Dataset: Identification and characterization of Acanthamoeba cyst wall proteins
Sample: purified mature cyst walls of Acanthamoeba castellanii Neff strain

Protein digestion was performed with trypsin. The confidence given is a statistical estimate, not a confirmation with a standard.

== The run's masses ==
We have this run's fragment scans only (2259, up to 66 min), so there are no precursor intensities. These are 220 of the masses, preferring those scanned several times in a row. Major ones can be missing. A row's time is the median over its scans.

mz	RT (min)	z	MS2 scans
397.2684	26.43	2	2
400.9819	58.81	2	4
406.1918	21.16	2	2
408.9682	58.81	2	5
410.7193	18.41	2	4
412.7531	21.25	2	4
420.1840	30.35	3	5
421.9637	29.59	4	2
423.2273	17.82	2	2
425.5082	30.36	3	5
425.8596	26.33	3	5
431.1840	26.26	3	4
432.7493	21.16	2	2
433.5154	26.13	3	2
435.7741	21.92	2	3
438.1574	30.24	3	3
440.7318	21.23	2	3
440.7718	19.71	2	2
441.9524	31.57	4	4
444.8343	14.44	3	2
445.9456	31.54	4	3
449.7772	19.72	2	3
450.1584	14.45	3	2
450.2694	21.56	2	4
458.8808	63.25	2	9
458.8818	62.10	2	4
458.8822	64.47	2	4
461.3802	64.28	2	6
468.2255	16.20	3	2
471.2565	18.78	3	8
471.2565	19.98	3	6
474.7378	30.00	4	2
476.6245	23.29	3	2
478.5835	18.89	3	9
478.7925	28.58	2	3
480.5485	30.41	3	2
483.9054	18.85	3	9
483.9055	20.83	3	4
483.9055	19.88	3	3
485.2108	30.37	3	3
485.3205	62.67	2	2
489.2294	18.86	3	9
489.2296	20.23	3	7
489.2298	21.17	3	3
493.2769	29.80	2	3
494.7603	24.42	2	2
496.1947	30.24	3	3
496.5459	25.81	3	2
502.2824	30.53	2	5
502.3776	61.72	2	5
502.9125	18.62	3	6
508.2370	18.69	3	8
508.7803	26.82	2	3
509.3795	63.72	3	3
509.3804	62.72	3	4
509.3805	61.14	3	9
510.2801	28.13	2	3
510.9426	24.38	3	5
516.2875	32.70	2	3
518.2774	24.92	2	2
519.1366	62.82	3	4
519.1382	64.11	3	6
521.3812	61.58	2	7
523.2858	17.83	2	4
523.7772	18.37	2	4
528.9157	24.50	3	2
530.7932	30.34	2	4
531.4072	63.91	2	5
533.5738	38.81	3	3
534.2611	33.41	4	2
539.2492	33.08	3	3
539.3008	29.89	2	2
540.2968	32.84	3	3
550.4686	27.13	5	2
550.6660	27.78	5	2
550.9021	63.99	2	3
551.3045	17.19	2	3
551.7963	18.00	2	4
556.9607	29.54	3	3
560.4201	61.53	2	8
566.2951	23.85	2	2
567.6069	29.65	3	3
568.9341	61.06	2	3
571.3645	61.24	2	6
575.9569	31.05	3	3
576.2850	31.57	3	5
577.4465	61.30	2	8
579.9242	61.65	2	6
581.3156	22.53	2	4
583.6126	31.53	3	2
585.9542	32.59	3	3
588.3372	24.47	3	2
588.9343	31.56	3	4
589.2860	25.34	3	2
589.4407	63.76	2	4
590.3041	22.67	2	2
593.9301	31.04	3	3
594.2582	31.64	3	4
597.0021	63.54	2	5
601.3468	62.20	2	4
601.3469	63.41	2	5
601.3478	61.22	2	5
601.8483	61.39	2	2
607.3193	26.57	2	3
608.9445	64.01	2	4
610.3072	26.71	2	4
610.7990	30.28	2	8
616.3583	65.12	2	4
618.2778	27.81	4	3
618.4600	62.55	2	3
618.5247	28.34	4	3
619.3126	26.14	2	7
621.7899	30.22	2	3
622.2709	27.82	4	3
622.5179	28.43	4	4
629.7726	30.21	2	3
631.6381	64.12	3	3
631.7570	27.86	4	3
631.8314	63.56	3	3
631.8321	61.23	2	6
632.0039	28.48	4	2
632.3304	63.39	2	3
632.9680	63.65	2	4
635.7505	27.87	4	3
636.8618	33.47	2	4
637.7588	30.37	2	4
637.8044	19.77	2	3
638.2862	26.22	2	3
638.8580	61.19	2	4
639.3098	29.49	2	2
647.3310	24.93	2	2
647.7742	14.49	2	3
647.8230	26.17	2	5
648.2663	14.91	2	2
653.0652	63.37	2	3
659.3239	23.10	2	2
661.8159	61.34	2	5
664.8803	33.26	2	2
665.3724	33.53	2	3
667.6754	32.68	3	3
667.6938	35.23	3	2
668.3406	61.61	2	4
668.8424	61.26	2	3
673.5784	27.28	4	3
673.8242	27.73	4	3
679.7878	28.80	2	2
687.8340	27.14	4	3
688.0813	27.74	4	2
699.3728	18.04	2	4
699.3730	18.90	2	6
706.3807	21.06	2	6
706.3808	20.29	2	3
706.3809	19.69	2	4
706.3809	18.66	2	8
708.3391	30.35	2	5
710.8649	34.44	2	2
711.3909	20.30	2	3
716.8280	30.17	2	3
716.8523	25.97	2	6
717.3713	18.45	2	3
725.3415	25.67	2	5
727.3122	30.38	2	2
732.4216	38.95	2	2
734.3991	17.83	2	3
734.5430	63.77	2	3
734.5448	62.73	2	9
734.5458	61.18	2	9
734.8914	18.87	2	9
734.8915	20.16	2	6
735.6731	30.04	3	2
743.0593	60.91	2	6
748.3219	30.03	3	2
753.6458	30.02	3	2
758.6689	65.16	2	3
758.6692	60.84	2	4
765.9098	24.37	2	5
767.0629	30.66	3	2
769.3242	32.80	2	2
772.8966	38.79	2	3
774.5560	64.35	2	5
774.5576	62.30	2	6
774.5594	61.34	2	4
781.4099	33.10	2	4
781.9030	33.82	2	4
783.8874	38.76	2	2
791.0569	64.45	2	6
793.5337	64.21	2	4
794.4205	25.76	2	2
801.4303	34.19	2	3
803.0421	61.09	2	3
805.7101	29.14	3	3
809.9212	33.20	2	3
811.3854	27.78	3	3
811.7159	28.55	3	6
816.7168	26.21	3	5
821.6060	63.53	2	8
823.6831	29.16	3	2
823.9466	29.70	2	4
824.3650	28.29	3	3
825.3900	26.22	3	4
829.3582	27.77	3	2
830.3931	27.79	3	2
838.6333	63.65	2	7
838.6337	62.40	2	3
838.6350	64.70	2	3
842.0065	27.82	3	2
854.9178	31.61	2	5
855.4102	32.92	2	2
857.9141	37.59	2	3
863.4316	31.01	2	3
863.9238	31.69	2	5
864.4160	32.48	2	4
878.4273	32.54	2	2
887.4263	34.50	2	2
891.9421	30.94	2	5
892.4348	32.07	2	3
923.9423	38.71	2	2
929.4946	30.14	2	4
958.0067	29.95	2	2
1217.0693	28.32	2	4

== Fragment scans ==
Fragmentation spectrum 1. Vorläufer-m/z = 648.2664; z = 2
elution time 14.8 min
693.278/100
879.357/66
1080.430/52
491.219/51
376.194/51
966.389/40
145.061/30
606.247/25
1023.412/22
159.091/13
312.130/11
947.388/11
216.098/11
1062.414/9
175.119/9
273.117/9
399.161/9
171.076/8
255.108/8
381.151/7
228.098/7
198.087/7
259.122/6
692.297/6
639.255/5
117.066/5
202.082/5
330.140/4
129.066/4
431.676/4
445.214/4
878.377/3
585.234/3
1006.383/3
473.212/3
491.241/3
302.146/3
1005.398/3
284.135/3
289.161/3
Fragment annotation:
y(1): 175.119
y(2): 289.161
y(3): 376.194
y(4): 491.219
y(5): 606.247
y(6): 693.278
y(7): 879.357
y(8): 966.389
y(9): 1023.412
y(10): 1080.430
b(2): 145.061
b(3): 216.098
b(4): 273.117
b(5): 330.140
y(4)-H2O: 473.212
y(9)-H2O: 1005.398
y(9)-NH3: 1006.383
y(10)-H2O: 1062.414
b(3)-H2O: 198.087
b(4)-H2O: 255.108
b(5)-H2O: 312.130
b(6)-H2O: 399.161
b(7)-H2O: 585.234
a(2): 117.066
a(5): 302.146
parent-H2O++: 639.255
GA internal: 129.066
SN internal: 202.082
W immonium: 159.091
Best hit: SGAGGSWSDN(+0.98)SNR
ID confidence: 0.99

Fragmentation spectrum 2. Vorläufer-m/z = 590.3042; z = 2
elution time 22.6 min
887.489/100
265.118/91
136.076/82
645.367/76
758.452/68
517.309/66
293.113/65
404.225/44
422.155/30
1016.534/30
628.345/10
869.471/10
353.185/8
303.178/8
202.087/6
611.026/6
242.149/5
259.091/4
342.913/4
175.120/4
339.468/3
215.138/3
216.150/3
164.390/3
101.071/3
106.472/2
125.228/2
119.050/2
Fragment annotation:
y(1): 175.120
y(3): 303.178
y(4): 404.225
y(5): 517.309
y(6): 645.367
y(7): 758.452
y(8): 887.489
y(9): 1016.534
b(2): 293.113
b(3): 422.155
y(6)-NH3: 628.345
a(2): 265.118
IT internal: 215.138
LQ internal: 242.149
EE internal: 259.091
Q immonium: 101.071
Y immonium: 136.076
Best hit: YEELQITAGR
ID confidence: 0.99

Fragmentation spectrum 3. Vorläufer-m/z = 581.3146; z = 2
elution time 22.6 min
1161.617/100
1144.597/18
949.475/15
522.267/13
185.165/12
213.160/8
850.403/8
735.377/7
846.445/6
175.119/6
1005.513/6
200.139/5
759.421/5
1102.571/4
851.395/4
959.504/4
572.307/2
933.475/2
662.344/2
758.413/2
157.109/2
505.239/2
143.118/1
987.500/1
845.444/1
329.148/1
Fragment annotation:
y(1): 175.119
y(4): 522.267
y(6): 735.377
y(7): 850.403
y(8): 949.475
b(2): 213.160
y(1)-H2O: 157.109
y(4)-NH3: 505.239
a(2): 185.165
parent-H2O++: 572.307
Best hit: VLVDNVPSYR
ID confidence: 0.99

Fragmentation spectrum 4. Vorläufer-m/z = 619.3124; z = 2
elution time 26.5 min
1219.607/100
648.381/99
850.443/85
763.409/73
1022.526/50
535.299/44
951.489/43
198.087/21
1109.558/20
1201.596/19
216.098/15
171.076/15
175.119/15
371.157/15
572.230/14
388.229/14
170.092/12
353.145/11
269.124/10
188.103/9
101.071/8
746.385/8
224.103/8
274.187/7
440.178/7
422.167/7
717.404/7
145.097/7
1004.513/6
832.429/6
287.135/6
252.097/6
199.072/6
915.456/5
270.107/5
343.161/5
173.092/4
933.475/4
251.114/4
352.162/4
Fragment annotation:
y(1): 175.119
y(2): 274.187
y(3): 388.229
y(4): 535.299
y(5): 648.381
y(6): 763.409
y(7): 850.443
y(8): 951.489
y(9): 1022.526
y(10): 1109.558
b(2): 216.098
b(3): 287.135
y(6)-NH3: 746.385
y(7)-H2O: 832.429
y(8)-H2O: 933.475
y(9)-H2O: 1004.513
b(2)-H2O: 198.087
b(2)-NH3: 199.072
b(3)-H2O: 269.124
b(3)-NH3: 270.107
b(4)-NH3: 371.157
b(6)-H2O: 572.230
a(1): 101.071
a(2): 188.103
AT-CO internal: 145.097
AT internal: 173.092
Best hit: QSATSDLFNVR
ID confidence: 0.99

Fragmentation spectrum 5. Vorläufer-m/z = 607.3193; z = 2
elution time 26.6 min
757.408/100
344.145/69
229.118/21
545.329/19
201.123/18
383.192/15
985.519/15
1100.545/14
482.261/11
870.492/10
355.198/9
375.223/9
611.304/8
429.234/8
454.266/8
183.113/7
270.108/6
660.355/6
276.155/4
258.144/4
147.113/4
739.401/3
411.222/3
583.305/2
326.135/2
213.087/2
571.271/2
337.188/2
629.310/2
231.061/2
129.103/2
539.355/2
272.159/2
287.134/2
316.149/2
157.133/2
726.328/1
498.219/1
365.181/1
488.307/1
Fragment annotation:
y(1): 147.113
y(2): 276.155
y(3): 375.223
y(4): 488.307
y(5): 545.329
y(6): 660.355
y(7): 757.408
y(8): 870.492
y(9): 985.519
y(10): 1100.545
b(2): 229.118
b(3): 344.145
b(7): 726.328
y(1)-H2O: 129.103
y(2)-H2O: 258.144
y(7)-H2O: 739.401
b(3)-H2O: 326.135
a(2): 201.123
a(3): 316.149
PD internal: 213.087
DD internal: 231.061
PDG internal: 270.108
LPDG internal: 383.192
PDGLV internal: 482.261
PDGLVE internal: 611.304
Best hit: LDDLPDGLVEK
ID confidence: 0.99

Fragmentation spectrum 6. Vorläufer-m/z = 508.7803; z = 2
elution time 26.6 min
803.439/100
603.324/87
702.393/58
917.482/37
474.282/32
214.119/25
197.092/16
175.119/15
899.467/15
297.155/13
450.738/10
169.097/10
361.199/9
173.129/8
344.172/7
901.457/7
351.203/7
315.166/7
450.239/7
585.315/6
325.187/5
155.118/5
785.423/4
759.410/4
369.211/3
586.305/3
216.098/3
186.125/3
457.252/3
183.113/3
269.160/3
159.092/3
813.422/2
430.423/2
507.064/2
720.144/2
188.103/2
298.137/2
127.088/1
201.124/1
Fragment annotation:
y(1): 175.119
y(2): 361.199
y(3): 474.282
y(4): 603.324
y(5): 702.393
y(6): 803.439
y(7): 917.482
b(2): 214.119
b(3): 315.166
y(2)-NH3: 344.172
y(3)-NH3: 457.252
y(4)-H2O: 585.315
y(6)-H2O: 785.423
y(7)-H2O: 899.467
y(7)-H2O++: 450.239
b(2)-NH3: 197.092
b(3)-H2O: 297.155
b(3)-NH3: 298.137
a(2): 186.125
TV-CO internal: 173.129
TV-H2O internal: 183.113
NT-CO internal: 188.103
TV internal: 201.124
NT internal: 216.098
W immonium: 159.092
Best hit: VNTVELWR
ID confidence: 0.99

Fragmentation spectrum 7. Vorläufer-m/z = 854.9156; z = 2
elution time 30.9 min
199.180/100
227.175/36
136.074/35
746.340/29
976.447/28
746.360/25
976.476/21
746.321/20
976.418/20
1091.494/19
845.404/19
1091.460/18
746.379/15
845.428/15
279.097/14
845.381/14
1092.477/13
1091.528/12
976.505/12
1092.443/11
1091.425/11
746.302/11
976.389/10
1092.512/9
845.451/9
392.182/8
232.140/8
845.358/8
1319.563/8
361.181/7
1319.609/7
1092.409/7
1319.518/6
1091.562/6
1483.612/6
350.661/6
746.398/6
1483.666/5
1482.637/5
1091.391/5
Fragment annotation:
y(2): 232.140
y(3): 361.181
y(7): 746.340
y(8): 845.404
y(9): 976.447
y(10): 1091.494
y(12): 1319.609
y(13): 1482.637
b(2): 227.175
a(2): 199.180
YD internal: 279.097
IYD internal: 392.182
Y immonium: 136.074
Best hit: LIYDLDMVNGDVEGR
ID confidence: 0.99

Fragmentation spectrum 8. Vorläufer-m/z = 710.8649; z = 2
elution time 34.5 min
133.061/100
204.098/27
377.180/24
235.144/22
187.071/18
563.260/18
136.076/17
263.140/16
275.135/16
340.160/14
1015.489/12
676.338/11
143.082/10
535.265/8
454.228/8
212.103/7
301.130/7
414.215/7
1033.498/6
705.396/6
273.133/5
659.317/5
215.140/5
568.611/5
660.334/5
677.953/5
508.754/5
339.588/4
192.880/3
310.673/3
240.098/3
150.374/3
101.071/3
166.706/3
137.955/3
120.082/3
Fragment annotation:
y(1): 133.061
y(2): 204.098
y(3): 275.135
b(2): 263.140
b(3): 377.180
b(4): 563.260
b(5): 676.338
b(8): 1033.498
y(2)-NH3: 187.071
b(5)-NH3: 659.317
b(8)-H2O: 1015.489
a(2): 235.144
a(4): 535.265
AA internal: 143.082
TI internal: 215.140
NW-CO internal: 273.133
NW internal: 301.130
NWI internal: 414.215
Q immonium: 101.071
Y immonium: 136.076
Best hit: YVNWIQQTIAAN
ID confidence: 0.99

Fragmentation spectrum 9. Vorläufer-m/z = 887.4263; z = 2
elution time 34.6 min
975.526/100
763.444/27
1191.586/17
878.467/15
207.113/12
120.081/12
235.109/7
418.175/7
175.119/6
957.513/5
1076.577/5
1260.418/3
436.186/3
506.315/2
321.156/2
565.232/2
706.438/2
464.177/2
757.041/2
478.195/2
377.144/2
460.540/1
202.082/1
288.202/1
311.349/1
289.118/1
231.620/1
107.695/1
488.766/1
Fragment annotation:
y(1): 175.119
y(2): 288.202
y(4): 506.315
y(6): 706.438
y(7): 763.444
y(8): 878.467
y(9): 975.526
y(10): 1076.577
y(11): 1191.586
b(2): 235.109
b(5): 436.186
y(9)-H2O: 957.513
b(5)-H2O: 418.175
b(6)-H2O: 565.232
a(2): 207.113
SGG internal: 202.082
GGFD internal: 377.144
F immonium: 120.081
Best hit: SFSGGFDTPN(+0.98)GSLFAIR
ID confidence: 0.99

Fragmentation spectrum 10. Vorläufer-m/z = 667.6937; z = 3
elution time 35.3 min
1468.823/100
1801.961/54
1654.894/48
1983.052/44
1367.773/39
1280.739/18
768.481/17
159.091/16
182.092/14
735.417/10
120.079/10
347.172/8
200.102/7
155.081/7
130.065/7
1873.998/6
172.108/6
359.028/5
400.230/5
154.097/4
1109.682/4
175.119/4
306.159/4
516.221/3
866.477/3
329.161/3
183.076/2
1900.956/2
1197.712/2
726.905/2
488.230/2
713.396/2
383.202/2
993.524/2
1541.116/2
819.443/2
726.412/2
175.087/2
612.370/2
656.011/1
Fragment annotation:
y(1): 175.119
y(3): 400.230
y(6): 768.481
y(9): 1109.682
y(10)++: 612.370
y(11): 1280.739
y(12): 1367.773
y(13): 1468.823
y(14): 1654.894
y(15): 1801.961
b(2): 200.102
b(3): 347.172
y(3)-NH3: 383.202
y(7)-NH3: 866.477
y(14)-NH3++: 819.443
b(2)-H2O: 182.092
b(2)-NH3: 183.076
b(3)-H2O: 329.161
b(4)-NH3: 516.221
a(2): 172.108
F immonium: 120.079
W immonium: 159.091
Best hit: QAFWTSGNLIDLVRPQR
ID confidence: 0.99

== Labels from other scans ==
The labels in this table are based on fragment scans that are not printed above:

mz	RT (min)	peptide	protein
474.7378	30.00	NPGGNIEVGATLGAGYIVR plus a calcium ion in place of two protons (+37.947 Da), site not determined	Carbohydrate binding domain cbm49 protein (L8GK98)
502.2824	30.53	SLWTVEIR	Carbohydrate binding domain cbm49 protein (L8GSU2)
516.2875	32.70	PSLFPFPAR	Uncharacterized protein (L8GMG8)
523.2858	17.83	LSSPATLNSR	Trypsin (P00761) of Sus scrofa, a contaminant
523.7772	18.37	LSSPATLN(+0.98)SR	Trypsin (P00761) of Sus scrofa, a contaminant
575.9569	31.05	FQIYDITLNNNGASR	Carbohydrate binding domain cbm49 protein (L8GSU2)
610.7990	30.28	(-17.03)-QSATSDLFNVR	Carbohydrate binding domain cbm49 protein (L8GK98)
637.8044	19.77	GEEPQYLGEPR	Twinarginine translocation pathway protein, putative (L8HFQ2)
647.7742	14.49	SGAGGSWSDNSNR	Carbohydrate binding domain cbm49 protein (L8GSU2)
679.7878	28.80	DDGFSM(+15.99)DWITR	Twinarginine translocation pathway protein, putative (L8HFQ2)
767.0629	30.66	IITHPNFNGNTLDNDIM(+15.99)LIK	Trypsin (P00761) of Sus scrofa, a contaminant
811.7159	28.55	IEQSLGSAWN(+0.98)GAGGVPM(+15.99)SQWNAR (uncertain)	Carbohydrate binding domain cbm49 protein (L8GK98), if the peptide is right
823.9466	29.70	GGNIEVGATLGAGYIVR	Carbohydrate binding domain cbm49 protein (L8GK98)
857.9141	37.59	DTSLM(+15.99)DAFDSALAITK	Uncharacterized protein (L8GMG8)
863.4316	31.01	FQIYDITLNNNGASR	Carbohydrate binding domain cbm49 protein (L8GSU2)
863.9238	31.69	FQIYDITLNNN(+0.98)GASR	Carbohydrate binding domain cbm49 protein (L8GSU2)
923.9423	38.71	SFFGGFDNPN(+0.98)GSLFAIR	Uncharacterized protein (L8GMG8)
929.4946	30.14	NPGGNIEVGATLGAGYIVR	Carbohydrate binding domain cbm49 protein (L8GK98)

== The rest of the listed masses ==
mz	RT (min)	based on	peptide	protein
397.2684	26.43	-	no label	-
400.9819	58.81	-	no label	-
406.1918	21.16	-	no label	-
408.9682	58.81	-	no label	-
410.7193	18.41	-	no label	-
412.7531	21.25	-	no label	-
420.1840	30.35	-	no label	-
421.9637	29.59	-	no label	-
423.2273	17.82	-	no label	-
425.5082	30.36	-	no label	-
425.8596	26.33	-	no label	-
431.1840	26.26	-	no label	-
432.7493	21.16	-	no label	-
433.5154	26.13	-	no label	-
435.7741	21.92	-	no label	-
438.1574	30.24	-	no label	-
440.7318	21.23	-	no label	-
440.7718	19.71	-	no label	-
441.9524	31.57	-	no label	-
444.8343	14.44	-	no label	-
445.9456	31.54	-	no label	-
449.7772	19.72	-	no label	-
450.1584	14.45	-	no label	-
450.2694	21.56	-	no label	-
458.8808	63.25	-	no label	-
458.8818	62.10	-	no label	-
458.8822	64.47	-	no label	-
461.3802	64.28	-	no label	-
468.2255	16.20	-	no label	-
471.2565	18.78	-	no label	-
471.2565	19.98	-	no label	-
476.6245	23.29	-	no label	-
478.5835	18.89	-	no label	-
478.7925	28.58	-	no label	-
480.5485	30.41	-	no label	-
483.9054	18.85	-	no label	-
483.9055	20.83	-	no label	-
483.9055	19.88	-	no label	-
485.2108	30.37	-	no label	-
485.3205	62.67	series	likely a PEG-type polymer or detergent, in a series with steps of C2H4O	-
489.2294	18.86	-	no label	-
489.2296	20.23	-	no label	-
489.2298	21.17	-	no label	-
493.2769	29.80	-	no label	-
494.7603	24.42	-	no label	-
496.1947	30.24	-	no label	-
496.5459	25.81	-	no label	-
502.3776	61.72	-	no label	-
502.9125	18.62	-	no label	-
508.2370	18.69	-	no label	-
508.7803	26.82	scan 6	VNTVELWR	Multicopper oxidase, type 2 (L8GLX6)
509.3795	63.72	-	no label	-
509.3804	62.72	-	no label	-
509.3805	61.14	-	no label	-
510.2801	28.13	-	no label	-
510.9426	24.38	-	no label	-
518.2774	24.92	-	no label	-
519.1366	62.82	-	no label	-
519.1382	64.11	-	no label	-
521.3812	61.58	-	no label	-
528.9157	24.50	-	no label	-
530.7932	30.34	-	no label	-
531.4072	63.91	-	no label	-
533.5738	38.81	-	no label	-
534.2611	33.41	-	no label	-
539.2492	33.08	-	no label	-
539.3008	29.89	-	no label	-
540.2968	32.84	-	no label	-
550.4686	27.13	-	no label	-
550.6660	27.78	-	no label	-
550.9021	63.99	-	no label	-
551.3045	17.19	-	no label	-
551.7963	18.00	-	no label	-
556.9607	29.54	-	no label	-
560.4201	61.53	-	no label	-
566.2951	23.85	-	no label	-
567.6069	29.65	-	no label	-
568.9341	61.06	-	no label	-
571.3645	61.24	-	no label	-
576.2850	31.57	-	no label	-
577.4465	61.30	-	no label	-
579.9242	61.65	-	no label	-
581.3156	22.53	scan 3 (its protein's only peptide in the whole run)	VLVDNVPSYR	Uncharacterized protein (L8HHH3) (rests on one peptide)
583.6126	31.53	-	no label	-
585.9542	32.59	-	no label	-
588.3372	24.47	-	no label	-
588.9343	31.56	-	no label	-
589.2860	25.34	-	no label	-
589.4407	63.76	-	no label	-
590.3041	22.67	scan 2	YEELQITAGR	KRT1 of Homo sapiens (or a close relative), a contaminant
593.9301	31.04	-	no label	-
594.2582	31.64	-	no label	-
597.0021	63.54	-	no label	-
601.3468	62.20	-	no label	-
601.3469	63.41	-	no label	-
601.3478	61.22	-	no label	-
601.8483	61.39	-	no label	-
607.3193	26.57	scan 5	LDDLPDGLVEK	Twinarginine translocation pathway protein, putative (L8HFQ2)
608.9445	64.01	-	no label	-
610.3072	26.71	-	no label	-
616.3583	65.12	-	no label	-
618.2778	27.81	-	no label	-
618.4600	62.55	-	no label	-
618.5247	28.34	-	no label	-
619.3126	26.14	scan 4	QSATSDLFNVR	Carbohydrate binding domain cbm49 protein (L8GK98)
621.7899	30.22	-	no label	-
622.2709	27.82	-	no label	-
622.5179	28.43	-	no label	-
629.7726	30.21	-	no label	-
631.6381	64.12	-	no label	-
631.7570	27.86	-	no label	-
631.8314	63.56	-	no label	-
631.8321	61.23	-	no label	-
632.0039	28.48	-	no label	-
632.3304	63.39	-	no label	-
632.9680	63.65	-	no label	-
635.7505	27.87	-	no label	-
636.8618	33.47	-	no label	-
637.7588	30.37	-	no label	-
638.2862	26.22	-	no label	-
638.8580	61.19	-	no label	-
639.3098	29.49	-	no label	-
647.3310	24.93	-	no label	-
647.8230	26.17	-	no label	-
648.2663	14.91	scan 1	SGAGGSWSDN(+0.98)SNR	Carbohydrate binding domain cbm49 protein (L8GSU2)
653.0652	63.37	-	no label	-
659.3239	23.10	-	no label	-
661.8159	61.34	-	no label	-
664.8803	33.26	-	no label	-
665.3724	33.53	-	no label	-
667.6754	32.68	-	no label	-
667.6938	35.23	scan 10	QAFWTSGNLIDLVRPQR	Kazaltype serine protease inhibitor domain containing protein (L8HLQ2)
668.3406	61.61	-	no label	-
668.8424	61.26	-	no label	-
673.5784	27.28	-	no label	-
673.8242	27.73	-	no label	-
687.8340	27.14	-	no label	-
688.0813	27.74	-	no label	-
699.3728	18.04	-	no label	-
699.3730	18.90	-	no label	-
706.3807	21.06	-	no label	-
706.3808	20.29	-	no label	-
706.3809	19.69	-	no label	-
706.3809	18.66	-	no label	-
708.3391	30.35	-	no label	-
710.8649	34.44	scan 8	YVNWIQQTIAAN	Trypsin (P00761) of Sus scrofa, a contaminant
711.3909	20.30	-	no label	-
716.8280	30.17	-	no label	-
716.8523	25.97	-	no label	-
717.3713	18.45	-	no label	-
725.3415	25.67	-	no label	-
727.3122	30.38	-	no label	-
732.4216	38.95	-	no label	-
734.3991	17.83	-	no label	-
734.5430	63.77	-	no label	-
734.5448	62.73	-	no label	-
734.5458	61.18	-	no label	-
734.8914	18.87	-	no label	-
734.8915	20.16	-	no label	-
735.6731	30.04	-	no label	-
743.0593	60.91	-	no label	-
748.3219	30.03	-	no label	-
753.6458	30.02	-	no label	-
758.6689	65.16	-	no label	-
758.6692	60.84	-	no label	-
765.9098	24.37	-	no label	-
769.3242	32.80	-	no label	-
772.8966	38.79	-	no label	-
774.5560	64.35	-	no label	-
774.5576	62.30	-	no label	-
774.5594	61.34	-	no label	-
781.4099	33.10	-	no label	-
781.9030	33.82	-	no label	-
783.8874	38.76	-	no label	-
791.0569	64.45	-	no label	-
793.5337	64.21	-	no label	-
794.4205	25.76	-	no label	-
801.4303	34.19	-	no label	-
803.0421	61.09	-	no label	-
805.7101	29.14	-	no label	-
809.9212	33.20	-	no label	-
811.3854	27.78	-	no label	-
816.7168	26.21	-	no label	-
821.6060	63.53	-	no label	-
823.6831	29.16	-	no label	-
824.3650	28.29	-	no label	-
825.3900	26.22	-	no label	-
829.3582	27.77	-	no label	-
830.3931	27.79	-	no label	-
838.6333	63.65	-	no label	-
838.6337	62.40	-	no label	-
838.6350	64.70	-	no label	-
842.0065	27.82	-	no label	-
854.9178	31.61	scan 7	LIYDLDMVNGDVEGR	Choice-of-anchor A domain-containing protein (L8GRM4)
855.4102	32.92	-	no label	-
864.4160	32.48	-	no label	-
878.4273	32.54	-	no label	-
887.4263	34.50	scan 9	SFSGGFDTPN(+0.98)GSLFAIR	a variant or close relative of Uncharacterized protein (L8GMG8)
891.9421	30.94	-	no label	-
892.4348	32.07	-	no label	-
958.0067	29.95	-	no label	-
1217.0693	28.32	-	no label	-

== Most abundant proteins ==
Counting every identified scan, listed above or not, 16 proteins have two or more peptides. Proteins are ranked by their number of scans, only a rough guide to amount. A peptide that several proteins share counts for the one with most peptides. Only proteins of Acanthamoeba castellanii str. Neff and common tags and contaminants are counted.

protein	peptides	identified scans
Carbohydrate binding domain cbm49 protein (ACA1_245650, L8GK98)	10	83
Twinarginine translocation pathway protein, putative (ACA1_068450, L8HFQ2)	17	38
Uncharacterized protein (ACA1_131600, L8GMG8)	10	30
Carbohydrate binding domain cbm49 protein (ACA1_377670, L8GSU2)	5	29
Trypsin (P00761, Sus scrofa), a common contaminant	7	25
Keratin, type II cytoskeletal 1 (KRT1, P04264, Homo sapiens), a common contaminant	13	16
Keratin, type I cytoskeletal 10 (KRT10, P13645, Homo sapiens), a common contaminant	9	11
Choice-of-anchor A domain-containing protein (ACA1_164810, L8GRM4)	5	9
Multicopper oxidase, type 2 (ACA1_008840, L8GLX6)	3	9
Keratin, type II cytoskeletal 2 epidermal (KRT2, P35908, Homo sapiens), a common contaminant	5	5
Kazaltype serine protease inhibitor domain containing protein (ACA1_291590, L8HLQ2)	3	4
TIGR03118 family protein (ACA1_208490, L8H0S6)	3	3
Uncharacterized protein (ACA1_374130, L8GJH8)	2	3
Zinc finger protein (ACA1_066080, L8GXW3)	2	2
Carbohydrate binding domain CBM49 domain containing protein (ACA1_252830, L8HAP9)	2	2
Uncharacterized protein (ACA1_393020, L8H2Q6)	2	2